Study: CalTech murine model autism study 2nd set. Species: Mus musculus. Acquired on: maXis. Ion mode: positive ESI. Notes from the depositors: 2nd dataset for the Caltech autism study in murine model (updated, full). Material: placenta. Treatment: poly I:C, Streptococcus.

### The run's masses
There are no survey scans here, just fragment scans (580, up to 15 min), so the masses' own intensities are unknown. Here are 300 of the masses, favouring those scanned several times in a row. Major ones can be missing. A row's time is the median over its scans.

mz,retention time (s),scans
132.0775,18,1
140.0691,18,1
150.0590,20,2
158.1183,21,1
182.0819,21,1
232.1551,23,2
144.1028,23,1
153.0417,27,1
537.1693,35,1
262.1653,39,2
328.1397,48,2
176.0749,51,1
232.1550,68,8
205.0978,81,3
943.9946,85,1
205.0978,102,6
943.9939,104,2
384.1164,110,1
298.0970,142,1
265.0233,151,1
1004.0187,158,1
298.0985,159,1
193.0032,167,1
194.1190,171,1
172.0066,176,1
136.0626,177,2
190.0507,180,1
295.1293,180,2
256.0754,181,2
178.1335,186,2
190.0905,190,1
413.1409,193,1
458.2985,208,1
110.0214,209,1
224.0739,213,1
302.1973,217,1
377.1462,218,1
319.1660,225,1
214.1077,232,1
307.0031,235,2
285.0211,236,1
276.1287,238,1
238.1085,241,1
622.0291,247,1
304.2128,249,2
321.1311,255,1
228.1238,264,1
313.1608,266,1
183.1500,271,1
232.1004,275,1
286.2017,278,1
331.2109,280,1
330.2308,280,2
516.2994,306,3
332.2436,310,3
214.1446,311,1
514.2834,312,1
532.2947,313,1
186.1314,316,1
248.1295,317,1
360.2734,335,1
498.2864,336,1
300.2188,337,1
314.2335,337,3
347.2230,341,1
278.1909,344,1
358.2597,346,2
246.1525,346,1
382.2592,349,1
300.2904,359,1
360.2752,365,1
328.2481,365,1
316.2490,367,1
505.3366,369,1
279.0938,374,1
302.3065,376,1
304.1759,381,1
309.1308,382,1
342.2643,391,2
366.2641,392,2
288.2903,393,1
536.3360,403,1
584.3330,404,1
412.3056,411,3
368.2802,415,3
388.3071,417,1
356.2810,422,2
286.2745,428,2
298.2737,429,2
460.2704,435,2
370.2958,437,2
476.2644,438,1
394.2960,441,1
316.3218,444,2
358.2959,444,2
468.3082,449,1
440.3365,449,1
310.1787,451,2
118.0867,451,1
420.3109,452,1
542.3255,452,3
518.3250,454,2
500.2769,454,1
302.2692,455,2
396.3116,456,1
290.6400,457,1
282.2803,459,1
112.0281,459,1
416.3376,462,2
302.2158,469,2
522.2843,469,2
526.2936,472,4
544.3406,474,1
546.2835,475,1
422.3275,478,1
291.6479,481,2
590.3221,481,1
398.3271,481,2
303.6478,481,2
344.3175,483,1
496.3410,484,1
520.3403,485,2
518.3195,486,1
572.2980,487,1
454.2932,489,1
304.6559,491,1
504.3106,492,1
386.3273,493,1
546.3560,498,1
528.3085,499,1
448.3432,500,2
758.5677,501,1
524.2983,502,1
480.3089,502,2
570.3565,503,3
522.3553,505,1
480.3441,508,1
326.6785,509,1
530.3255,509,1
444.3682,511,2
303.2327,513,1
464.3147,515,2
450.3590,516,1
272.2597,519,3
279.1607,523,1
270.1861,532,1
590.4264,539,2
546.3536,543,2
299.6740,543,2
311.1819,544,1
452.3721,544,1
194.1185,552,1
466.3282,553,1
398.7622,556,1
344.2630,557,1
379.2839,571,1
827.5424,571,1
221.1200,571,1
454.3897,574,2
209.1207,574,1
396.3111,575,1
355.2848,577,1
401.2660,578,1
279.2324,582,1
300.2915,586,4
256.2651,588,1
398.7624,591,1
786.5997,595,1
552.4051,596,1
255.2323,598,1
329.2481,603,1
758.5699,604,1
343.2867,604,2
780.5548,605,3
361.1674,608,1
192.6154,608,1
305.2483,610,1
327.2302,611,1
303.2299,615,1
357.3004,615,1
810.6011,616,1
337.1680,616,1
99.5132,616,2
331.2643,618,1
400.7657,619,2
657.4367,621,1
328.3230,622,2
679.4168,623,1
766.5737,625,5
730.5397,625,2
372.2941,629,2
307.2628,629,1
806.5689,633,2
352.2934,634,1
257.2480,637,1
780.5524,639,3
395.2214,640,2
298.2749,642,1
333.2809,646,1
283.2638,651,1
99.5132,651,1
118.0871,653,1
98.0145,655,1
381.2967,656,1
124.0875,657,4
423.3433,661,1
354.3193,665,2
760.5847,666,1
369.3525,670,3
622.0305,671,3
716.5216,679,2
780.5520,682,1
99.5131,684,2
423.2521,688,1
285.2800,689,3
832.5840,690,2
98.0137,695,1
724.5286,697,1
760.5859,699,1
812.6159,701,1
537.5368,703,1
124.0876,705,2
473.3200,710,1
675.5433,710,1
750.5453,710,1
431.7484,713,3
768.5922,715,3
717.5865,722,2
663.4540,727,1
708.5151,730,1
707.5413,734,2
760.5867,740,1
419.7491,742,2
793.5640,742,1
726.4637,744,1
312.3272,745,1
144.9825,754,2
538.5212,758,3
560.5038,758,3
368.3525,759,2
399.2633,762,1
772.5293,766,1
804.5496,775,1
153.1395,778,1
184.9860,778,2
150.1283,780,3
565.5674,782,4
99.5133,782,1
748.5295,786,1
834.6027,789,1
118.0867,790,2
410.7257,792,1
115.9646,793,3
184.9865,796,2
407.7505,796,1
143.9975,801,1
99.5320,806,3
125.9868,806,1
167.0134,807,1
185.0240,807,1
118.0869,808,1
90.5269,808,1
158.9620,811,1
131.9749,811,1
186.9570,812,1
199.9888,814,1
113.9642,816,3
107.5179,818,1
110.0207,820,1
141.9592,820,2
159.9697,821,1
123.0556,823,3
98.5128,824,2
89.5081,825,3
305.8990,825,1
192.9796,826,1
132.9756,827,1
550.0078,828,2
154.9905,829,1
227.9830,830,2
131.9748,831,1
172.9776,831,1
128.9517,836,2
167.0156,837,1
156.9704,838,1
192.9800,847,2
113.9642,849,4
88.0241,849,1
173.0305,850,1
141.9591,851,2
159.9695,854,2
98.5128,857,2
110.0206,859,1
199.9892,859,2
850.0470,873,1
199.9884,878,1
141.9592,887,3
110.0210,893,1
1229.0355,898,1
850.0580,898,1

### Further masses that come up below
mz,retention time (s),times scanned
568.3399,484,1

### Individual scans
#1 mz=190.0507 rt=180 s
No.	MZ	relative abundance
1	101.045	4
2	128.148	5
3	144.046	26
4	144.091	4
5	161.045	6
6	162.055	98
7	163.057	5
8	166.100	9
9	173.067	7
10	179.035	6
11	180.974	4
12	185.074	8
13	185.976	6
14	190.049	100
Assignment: Likely Kynurenic acid, O=C(O)c1cc(=O)c2ccccc2[nH]1 (C10H7NO3, [M+H]+). This scan alone may not settle the call.
Peak assignments:
  190.049: C10H8NO3+ precursor
  162.055: C9H8NO2+ (loss of CO)
  144.046: C9H6NO+ (loss of CH2O2)
Candidates for C10H7NO3 [M+H]+, with the chance of each:
  0.72 Kynurenic acid, O=C(O)c1cc(=O)c2ccccc2[nH]1
  0.28 not listed

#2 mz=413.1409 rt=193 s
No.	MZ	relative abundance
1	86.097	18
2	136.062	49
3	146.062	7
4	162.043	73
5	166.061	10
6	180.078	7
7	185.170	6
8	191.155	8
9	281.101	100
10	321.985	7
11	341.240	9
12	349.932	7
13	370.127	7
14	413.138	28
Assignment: Likely N6-Threonylcarbamoyladenosine, CC(O)C(NC(=O)Nc1ncnc2c1ncn2C1OC(CO)C(O)C1O)C(=O)O (C15H20N6O8, [M+H]+). Likely class: Purine nucleosides.
Peak assignments:
  413.138: C15H21N6O8+ precursor
  281.101: C10H13N6O4+ (*n1cnc2c(NC(=O)NC(C(=O)O)C(C)O)ncnc21)
  191.155: C12H19N2+
  180.078: C8H10N3O2+
  166.061: C7H8N3O2+
  146.062: C9H8NO+
  86.097: C5H12N+
Candidates for C15H20N6O8 [M+H]+, with the chance of each:
  0.79 N6-Threonylcarbamoyladenosine, CC(O)C(NC(=O)Nc1ncnc2c1ncn2C1OC(CO)C(O)C1O)C(=O)O
  0.21 not listed

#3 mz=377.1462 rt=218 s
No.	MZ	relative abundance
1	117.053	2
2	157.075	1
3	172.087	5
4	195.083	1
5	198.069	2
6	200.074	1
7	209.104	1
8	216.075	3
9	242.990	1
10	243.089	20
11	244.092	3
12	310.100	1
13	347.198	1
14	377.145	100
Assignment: [M+H]+ of C17H20N4O6; best candidate, uncertain: Riboflavin, Cc1cc2nc3c(=O)[nH]c(=O)nc-3n(CC(O)C(O)C(O)CO)c2cc1C.
Peak assignments:
  377.145: C17H21N4O6+ precursor
  195.083: C14H11O+
  172.087: C10H10N3+
Candidates for C17H20N4O6 [M+H]+, with the chance of each:
  0.56 Riboflavin, Cc1cc2nc3c(=O)[nH]c(=O)nc-3n(CC(O)C(O)C(O)CO)c2cc1C
  0.10 Cc1ccc2c(nc3c(=O)[nH]c(=O)nc-3n2CC(O)C(O)C(O)CO)c1C
  0.05 Cc1ccc2nc3c(=O)[nH]c(=O)nc-3n(CC(O)C(O)C(O)CO)c2c1C
  0.29 not listed

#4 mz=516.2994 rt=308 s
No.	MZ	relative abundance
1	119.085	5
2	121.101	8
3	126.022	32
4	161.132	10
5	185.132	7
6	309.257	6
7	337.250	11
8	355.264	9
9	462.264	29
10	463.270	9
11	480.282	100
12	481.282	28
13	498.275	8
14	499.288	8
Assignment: Level 3: C26H45NO7S | [M+H]+ | taurohyocholic acid or isomer | O=S(=O)(O)CCNC(=O)CCC(C)C1CCC2C3C(O)C(O)C4CC(O)CCC4(C)C3CCC12C.
Peak assignments:
  480.282: C26H42NO5S+ (loss of 2 H2O)
  355.264: C24H35O2+
  126.022: C2H8NO3S+

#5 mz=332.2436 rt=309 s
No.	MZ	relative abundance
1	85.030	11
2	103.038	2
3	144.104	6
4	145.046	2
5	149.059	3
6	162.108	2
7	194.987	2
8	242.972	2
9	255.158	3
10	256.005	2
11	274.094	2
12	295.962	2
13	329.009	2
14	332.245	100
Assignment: [M+H]+ of CAR 10:0;O, C17H33NO5 (rule-based lipid annotation).
Peak assignments:
  332.245: C17H34NO5+ precursor
  144.104: C7H14NO2+
  85.030: C4H5O2+

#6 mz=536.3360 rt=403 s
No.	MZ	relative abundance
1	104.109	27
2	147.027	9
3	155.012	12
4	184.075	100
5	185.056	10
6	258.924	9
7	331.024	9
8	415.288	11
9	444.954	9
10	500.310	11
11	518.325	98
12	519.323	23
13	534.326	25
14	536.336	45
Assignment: Tentatively the lipid PC 18:1 (C26H50NO8P, [M+H]+).
Peak assignments:
  536.336: C26H51NO8P+ precursor
  518.325: C26H49NO7P+ (loss of H2O)
  104.109: C5H14NO+

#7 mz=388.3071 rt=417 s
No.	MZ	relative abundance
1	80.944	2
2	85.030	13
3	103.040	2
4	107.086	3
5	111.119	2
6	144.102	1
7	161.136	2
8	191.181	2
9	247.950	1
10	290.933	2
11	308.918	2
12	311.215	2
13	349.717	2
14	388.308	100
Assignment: acylcarnitine; CAR 14:0;O; C21H41NO5; [M+H]+.
Peak assignments:
  388.308: C21H42NO5+ precursor
  191.181: C14H23+
  144.102: C7H14NO2+
  107.086: C8H11+
  103.040: C4H7O3+

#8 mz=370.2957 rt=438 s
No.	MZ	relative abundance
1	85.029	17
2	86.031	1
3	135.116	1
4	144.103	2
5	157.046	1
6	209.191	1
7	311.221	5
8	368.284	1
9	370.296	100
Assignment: Fragments are those of a acylcarnitine. Mass fits CAR 14:1, C21H39NO4, as [M+H]+. The chain is known only by its carbons and double bonds.
Peak assignments:
  370.296: C21H40NO4+ precursor
  311.221: C18H31O4+ (loss of C3H9N)
  209.191: C14H25O+
  144.103: C7H14NO2+
  85.029: C4H5O2+

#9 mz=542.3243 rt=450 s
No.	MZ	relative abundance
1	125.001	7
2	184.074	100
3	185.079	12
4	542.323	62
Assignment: Probably LPC 20:5, C28H48NO7P, as [M+H]+.
Peak assignments:
  542.323: C28H49NO7P+ precursor
  184.074: C5H15NO4P+
  125.001: C2H6O4P+

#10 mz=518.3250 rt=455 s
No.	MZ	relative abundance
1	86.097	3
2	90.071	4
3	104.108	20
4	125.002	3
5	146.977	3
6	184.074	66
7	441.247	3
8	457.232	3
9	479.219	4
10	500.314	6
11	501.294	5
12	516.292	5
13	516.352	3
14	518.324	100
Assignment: Tentatively the lipid LPC 18:3 (C26H48NO7P, [M+H]+).
Peak assignments:
  518.324: C26H49NO7P+ precursor
  500.314: C26H47NO6P+ (loss of H2O)
  184.074: C5H15NO4P+
  125.002: C2H6O4P+
  104.108: C5H14NO+
  86.097: C5H12N+

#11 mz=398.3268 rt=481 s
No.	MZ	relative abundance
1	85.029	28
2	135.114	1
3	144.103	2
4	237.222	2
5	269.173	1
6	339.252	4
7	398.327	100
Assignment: CAR 16:1, C23H43NO4, [M+H]+; acylcarnitine by its class-specific fragments.
Peak assignments:
  398.327: C23H44NO4+ precursor
  339.252: C20H35O4+ (loss of C3H9N)
  237.222: C16H29O+
  144.103: C7H14NO2+
  85.029: C4H5O2+

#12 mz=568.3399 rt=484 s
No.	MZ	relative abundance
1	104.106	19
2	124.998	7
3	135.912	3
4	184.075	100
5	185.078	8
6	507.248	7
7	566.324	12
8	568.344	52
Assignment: lysophosphatidylcholine; LPC 22:6; C30H50NO7P; [M+H]+.
Peak assignments:
  568.344: C30H51NO7P+ precursor
  184.075: C5H15NO4P+
  104.106: C5H14NO+

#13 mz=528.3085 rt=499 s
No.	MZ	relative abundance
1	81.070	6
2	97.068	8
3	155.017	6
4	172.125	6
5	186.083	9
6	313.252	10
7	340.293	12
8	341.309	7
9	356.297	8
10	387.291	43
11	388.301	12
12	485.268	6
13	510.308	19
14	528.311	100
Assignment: Tentatively the lipid LPE 22:5 (C27H46NO7P, [M+H]+).
Peak assignments:
  528.311: C27H47NO7P+ precursor
  485.268: C25H42O7P+ (loss of C2H5N)
  388.301: C21H43NO3P+
  387.291: C25H39O3+
  356.297: C24H38NO+
  313.252: C22H33O+
  81.070: C6H9+

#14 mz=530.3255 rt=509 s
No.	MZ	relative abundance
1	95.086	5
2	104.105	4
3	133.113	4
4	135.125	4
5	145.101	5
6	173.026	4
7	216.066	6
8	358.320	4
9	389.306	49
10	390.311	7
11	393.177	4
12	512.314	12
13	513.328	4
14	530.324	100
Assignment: Lipid: LPE 22:4 (C27H48NO7P, [M+H]+).
Peak assignments:
  530.324: C27H49NO7P+ precursor
  512.314: C27H47NO6P+ (loss of H2O)
  389.306: C25H41O3+
  216.066: C12H10NO3+
  145.101: C11H13+
  95.086: C7H11+

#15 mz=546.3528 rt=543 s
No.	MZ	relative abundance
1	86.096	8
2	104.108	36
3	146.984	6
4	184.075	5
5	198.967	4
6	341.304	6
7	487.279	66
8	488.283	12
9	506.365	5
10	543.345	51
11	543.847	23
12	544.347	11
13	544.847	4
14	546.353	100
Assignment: Probably LPC 18:0, C26H54NO7P, as [M+Na]+.
Peak assignments:
  506.365: C26H53NO6P+ (loss of HNaO)
  487.279: C23H45NaO7P+ (loss of C3H9N)
  341.304: C21H41O3+
  146.984: C4H4O4P+
  104.108: C5H14NO+
  86.096: C5H12N+

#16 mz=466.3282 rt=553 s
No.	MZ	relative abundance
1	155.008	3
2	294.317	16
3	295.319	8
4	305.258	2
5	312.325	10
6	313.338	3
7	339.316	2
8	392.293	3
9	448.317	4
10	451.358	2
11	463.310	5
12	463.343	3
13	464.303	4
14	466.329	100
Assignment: Tentatively the lipid LPE O-18:1 (C23H48NO6P, [M+H]+).

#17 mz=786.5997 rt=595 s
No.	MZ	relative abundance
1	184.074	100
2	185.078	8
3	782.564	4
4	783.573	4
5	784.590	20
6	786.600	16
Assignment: Lipid: PC 36:2 (C44H84NO8P, [M+H]+).
Peak assignments:
  786.600: C44H85NO8P+ precursor
  184.074: C5H15NO4P+

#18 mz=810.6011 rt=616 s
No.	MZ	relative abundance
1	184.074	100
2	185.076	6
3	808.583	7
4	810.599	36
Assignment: Level 3: PC 38:4 | C46H84NO8P | [M+H]+. Sum composition; the individual chains are not resolved.
Peak assignments:
  810.599: C46H85NO8P+ precursor
  184.074: C5H15NO4P+

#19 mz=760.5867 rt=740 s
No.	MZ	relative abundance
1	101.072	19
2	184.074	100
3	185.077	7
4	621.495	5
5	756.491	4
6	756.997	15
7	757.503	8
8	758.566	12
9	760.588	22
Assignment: PC 34:1, C42H82NO8P, [M+H]+; phosphatidylcholine by its class-specific fragments.
Peak assignments:
  760.588: C42H83NO8P+ precursor
  184.074: C5H15NO4P+

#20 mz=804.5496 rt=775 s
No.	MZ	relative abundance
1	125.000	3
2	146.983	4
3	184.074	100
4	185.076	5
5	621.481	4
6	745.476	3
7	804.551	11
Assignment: Lipid PC 38:7 (C46H78NO8P, [M+H]+); chains and positions are not fixed.
Peak assignments:
  804.551: C46H79NO8P+ precursor
  184.074: C5H15NO4P+

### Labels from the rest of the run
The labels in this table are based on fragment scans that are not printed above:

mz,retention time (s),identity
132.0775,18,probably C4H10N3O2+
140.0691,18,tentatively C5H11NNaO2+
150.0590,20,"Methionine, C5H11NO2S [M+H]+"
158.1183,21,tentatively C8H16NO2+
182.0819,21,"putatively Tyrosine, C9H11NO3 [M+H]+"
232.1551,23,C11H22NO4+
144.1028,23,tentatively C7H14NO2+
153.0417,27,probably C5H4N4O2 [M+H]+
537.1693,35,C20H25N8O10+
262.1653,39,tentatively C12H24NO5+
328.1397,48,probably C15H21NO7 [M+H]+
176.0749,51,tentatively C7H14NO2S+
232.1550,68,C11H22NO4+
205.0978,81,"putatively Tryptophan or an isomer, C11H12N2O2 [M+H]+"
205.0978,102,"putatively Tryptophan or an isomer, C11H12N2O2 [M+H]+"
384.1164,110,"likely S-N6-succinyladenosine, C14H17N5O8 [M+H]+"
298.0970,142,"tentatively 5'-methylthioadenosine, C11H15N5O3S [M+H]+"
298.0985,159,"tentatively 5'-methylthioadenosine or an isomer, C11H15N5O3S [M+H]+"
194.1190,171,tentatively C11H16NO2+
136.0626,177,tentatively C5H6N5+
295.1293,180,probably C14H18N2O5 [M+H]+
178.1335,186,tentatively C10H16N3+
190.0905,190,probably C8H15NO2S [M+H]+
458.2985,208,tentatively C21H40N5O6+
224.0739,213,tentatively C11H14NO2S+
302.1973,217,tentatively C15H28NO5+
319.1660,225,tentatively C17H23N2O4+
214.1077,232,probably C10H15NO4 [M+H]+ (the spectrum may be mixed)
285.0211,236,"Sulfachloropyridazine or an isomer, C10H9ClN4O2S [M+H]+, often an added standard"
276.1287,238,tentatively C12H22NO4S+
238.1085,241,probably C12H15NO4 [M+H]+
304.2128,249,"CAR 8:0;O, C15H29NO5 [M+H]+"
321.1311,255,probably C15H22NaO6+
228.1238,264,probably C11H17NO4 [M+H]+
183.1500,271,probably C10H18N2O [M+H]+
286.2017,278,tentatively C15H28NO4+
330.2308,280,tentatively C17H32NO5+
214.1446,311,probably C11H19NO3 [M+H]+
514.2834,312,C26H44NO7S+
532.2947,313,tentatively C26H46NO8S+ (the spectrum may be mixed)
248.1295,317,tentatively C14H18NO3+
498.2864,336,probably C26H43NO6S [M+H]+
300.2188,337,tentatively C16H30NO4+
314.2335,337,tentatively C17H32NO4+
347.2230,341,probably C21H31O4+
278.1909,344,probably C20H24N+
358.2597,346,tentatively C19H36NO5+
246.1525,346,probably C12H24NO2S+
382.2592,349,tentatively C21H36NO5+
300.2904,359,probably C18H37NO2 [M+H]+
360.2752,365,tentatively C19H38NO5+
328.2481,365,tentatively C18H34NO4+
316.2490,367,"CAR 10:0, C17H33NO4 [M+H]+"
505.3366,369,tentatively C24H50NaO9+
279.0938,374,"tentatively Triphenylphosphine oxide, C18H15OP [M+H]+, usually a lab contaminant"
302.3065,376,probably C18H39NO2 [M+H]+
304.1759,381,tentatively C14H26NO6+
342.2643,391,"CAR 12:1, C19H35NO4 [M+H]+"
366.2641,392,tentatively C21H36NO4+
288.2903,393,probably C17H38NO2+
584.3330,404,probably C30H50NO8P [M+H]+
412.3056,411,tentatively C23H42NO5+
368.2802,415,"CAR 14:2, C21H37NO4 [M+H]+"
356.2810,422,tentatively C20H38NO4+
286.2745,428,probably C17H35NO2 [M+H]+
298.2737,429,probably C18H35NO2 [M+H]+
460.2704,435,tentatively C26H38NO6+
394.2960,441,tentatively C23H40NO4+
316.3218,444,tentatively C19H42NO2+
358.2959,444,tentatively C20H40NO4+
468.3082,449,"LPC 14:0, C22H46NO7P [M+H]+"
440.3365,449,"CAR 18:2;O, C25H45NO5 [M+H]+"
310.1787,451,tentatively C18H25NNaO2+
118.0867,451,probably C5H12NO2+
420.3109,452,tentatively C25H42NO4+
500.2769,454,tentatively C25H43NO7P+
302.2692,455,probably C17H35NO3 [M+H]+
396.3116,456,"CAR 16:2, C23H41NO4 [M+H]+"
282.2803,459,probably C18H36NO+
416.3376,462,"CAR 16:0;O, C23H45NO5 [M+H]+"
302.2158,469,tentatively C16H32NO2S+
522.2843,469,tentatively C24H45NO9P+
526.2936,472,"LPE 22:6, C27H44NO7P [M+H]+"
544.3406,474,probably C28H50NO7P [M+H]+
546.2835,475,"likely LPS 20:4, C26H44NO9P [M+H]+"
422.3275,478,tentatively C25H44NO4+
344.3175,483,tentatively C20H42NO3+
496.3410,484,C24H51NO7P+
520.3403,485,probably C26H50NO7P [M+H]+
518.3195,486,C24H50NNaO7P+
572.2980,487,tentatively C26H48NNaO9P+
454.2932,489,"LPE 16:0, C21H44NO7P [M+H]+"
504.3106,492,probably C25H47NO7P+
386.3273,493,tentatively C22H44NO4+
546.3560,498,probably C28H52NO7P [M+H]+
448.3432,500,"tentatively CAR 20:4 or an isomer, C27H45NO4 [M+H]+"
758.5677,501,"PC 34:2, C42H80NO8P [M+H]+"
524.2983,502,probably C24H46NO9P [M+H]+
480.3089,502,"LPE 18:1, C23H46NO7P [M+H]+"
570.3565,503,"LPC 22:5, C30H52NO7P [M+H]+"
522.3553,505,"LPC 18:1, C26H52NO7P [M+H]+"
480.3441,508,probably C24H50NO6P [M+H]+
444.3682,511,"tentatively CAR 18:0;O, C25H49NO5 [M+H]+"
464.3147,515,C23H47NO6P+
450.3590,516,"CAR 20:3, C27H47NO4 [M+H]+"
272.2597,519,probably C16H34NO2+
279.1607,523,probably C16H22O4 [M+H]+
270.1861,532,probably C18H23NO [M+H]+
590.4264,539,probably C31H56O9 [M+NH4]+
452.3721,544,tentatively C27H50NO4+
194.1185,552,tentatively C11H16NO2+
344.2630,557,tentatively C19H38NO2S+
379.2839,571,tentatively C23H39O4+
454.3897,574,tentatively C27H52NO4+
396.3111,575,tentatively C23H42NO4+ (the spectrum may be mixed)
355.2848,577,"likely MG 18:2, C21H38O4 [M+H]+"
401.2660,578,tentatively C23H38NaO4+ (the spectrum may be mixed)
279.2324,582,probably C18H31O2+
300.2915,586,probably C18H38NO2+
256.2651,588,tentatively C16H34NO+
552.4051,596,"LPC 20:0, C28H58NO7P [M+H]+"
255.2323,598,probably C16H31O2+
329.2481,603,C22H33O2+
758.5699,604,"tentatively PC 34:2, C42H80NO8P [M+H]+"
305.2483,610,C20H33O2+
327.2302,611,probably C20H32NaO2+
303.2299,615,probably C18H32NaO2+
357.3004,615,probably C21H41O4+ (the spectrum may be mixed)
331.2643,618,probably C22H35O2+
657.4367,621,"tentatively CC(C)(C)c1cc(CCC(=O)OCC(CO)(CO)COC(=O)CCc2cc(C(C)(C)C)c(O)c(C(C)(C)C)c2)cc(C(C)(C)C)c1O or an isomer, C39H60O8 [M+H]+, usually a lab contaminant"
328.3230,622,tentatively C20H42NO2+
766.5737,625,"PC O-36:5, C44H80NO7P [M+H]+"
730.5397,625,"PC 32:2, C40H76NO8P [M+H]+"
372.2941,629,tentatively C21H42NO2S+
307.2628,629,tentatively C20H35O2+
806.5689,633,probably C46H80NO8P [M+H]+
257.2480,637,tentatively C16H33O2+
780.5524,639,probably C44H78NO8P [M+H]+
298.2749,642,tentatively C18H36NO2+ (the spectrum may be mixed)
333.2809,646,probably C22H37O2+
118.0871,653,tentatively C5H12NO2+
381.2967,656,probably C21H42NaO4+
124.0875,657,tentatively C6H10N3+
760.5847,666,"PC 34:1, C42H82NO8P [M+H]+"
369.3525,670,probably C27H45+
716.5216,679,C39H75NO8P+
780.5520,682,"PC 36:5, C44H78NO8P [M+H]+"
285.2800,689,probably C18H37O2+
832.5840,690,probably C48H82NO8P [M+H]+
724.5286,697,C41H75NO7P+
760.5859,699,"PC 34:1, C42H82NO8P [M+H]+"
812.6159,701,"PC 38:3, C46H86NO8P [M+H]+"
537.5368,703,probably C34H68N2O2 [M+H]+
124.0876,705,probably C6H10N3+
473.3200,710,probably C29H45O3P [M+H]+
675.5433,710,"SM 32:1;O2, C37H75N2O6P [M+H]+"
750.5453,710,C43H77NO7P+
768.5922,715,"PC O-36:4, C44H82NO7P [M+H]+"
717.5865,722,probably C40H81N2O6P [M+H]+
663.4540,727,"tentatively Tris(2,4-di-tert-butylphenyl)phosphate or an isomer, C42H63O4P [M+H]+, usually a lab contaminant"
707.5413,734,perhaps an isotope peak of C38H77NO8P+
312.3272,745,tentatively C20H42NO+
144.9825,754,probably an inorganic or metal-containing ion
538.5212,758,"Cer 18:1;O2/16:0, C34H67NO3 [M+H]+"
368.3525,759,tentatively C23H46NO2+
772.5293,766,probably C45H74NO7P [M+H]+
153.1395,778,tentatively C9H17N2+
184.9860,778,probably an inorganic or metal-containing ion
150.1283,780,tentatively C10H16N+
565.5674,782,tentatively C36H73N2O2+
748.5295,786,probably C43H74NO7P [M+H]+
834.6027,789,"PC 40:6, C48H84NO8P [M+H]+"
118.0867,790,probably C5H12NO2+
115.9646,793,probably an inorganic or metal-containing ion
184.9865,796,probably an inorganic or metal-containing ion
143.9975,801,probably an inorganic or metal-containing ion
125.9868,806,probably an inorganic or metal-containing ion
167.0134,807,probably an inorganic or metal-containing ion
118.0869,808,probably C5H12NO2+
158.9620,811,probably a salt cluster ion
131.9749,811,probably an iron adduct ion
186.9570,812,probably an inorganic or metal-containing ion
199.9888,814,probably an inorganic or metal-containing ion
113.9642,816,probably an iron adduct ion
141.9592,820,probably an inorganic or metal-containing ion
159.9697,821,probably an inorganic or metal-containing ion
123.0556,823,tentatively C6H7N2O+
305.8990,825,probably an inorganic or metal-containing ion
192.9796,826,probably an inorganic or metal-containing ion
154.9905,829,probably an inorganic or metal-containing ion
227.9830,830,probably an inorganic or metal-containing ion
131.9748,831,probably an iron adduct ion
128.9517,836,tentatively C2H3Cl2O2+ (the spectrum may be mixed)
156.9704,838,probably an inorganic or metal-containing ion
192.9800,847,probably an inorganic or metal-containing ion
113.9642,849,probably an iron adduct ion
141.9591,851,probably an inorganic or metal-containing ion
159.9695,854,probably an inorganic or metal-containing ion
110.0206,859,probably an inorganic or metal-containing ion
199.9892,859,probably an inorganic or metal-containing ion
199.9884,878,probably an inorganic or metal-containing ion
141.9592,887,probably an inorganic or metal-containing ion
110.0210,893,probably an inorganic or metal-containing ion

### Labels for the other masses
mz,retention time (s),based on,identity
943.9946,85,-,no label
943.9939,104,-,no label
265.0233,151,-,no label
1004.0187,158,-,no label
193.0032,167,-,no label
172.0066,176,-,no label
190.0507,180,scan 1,"likely Kynurenic acid, C10H7NO3 [M+H]+"
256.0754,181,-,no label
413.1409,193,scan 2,"likely N6-Threonylcarbamoyladenosine, C15H20N6O8 [M+H]+"
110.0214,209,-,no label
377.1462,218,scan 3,"tentatively Riboflavin, C17H20N4O6 [M+H]+"
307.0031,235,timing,"probably [M+Na]+ of the molecule that gives 285.0211 (Sulfachloropyridazine or an isomer), often an added standard"
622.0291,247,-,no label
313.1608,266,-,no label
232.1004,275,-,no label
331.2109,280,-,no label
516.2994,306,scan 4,"tentatively taurohyocholic acid or an isomer, C26H45NO7S [M+H]+"
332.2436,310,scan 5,"CAR 10:0;O, C17H33NO5 [M+H]+"
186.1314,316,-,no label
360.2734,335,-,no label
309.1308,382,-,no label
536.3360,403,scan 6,"tentatively PC 18:1, C26H50NO8P [M+H]+"
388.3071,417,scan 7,"CAR 14:0;O, C21H41NO5 [M+H]+"
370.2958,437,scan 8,"CAR 14:1, C21H39NO4 [M+H]+"
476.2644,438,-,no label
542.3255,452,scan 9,"likely LPC 20:5, C28H48NO7P [M+H]+"
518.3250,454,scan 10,"tentatively LPC 18:3, C26H48NO7P [M+H]+"
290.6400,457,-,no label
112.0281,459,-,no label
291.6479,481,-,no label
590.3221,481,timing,probably [M+Na]+ of the molecule that gives 568.3399 (LPC 22:6)
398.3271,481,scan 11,"CAR 16:1, C23H43NO4 [M+H]+"
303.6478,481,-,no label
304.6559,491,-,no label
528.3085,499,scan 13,"tentatively LPE 22:5, C27H46NO7P [M+H]+"
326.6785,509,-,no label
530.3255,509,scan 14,"LPE 22:4, C27H48NO7P [M+H]+"
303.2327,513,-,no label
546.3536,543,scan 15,"likely LPC 18:0, C26H54NO7P [M+Na]+"
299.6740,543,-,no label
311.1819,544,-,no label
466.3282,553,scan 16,"tentatively LPE O-18:1, C23H48NO6P [M+H]+"
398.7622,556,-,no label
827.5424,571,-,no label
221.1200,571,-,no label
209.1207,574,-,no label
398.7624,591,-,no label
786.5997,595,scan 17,"PC 36:2, C44H84NO8P [M+H]+"
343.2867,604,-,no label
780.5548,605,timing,probably [M+Na]+ of the molecule that gives 758.5699 (tentatively PC 34:2)
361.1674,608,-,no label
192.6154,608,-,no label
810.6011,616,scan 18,"PC 38:4, C46H84NO8P [M+H]+"
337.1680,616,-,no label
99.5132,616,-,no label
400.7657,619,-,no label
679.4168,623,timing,"probably [M+Na]+ of the molecule that gives 657.4367 (C39H60O8), usually a lab contaminant"
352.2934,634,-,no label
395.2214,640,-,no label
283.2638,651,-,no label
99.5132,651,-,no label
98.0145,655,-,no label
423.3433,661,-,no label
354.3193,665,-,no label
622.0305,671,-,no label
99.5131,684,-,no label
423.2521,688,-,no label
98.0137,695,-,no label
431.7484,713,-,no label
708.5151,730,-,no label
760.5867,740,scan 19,"PC 34:1, C42H82NO8P [M+H]+"
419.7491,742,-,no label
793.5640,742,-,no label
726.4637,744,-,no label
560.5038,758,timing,probably [M+Na]+ of the molecule that gives 538.5212 (Cer 18:1;O2/16:0)
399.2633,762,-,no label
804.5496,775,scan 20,"PC 38:7, C46H78NO8P [M+H]+"
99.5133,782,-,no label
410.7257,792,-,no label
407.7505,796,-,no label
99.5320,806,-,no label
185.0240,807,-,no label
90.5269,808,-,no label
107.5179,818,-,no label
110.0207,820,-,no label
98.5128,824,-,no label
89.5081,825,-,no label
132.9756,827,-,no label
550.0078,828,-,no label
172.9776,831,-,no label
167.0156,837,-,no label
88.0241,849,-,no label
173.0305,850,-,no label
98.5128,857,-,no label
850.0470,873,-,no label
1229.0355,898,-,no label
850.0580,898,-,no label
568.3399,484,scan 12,"LPC 22:6, C30H50NO7P [M+H]+"

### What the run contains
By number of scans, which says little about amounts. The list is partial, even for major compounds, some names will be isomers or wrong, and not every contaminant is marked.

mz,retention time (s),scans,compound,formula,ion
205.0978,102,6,putatively Tryptophan or an isomer,C11H12N2O2,[M+H]+
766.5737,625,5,PC O-36:5,C44H80NO7P,[M+H]+
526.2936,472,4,LPE 22:6,C27H44NO7P,[M+H]+
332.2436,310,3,CAR 10:0;O,C17H33NO5,[M+H]+
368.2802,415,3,CAR 14:2,C21H37NO4,[M+H]+
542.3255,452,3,likely LPC 20:5,C28H48NO7P,[M+H]+
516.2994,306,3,tentatively taurohyocholic acid or an isomer,C26H45NO7S,[M+H]+
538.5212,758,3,Cer 18:1;O2/16:0,C34H67NO3,[M+H]+
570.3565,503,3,LPC 22:5,C30H52NO7P,[M+H]+
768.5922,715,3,PC O-36:4,C44H82NO7P,[M+H]+
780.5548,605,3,tentatively PC 34:2,C42H80NO8P,probably [M+Na]+
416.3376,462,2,CAR 16:0;O,C23H45NO5,[M+H]+
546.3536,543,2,likely LPC 18:0,C26H54NO7P,[M+Na]+
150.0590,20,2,Methionine,C5H11NO2S,[M+H]+
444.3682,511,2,tentatively CAR 18:0;O,C25H49NO5,[M+H]+
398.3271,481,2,CAR 16:1,C23H43NO4,[M+H]+
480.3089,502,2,LPE 18:1,C23H46NO7P,[M+H]+
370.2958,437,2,CAR 14:1,C21H39NO4,[M+H]+
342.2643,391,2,CAR 12:1,C19H35NO4,[M+H]+
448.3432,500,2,tentatively CAR 20:4 or an isomer,C27H45NO4,[M+H]+
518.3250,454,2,tentatively LPC 18:3,C26H48NO7P,[M+H]+
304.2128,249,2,CAR 8:0;O,C15H29NO5,[M+H]+
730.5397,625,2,PC 32:2,C40H76NO8P,[M+H]+
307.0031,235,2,"Sulfachloropyridazine or an isomer, often an added standard",C10H9ClN4O2S,probably [M+Na]+
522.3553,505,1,LPC 18:1,C26H52NO7P,[M+H]+
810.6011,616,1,PC 38:4,C46H84NO8P,[M+H]+
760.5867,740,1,PC 34:1,C42H82NO8P,[M+H]+
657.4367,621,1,"tentatively CC(C)(C)c1cc(CCC(=O)OCC(CO)(CO)COC(=O)CCc2cc(C(C)(C)C)c(O)c(C(C)(C)C)c2)cc(C(C)(C)C)c1O or an isomer, usually a lab contaminant",C39H60O8,[M+H]+
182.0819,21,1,putatively Tyrosine,C9H11NO3,[M+H]+
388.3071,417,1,CAR 14:0;O,C21H41NO5,[M+H]+
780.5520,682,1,PC 36:5,C44H78NO8P,[M+H]+
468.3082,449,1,LPC 14:0,C22H46NO7P,[M+H]+
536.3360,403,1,tentatively PC 18:1,C26H50NO8P,[M+H]+
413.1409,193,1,likely N6-Threonylcarbamoyladenosine,C15H20N6O8,[M+H]+
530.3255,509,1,LPE 22:4,C27H48NO7P,[M+H]+
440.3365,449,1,CAR 18:2;O,C25H45NO5,[M+H]+
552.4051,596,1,LPC 20:0,C28H58NO7P,[M+H]+
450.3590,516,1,CAR 20:3,C27H47NO4,[M+H]+
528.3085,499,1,tentatively LPE 22:5,C27H46NO7P,[M+H]+
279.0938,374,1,"tentatively Triphenylphosphine oxide, usually a lab contaminant",C18H15OP,[M+H]+
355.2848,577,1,likely MG 18:2,C21H38O4,[M+H]+
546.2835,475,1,likely LPS 20:4,C26H44NO9P,[M+H]+
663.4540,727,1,"tentatively Tris(2,4-di-tert-butylphenyl)phosphate or an isomer, usually a lab contaminant",C42H63O4P,[M+H]+
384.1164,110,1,likely S-N6-succinyladenosine,C14H17N5O8,[M+H]+
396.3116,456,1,CAR 16:2,C23H41NO4,[M+H]+
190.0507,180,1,likely Kynurenic acid,C10H7NO3,[M+H]+
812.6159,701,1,PC 38:3,C46H86NO8P,[M+H]+
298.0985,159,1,tentatively 5'-methylthioadenosine or an isomer,C11H15N5O3S,[M+H]+
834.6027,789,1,PC 40:6,C48H84NO8P,[M+H]+
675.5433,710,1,SM 32:1;O2,C37H75N2O6P,[M+H]+
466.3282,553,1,tentatively LPE O-18:1,C23H48NO6P,[M+H]+
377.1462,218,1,tentatively Riboflavin,C17H20N4O6,[M+H]+
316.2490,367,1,CAR 10:0,C17H33NO4,[M+H]+
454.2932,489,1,LPE 16:0,C21H44NO7P,[M+H]+
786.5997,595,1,PC 36:2,C44H84NO8P,[M+H]+
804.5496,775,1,PC 38:7,C46H78NO8P,[M+H]+
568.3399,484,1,LPC 22:6,C30H50NO7P,[M+H]+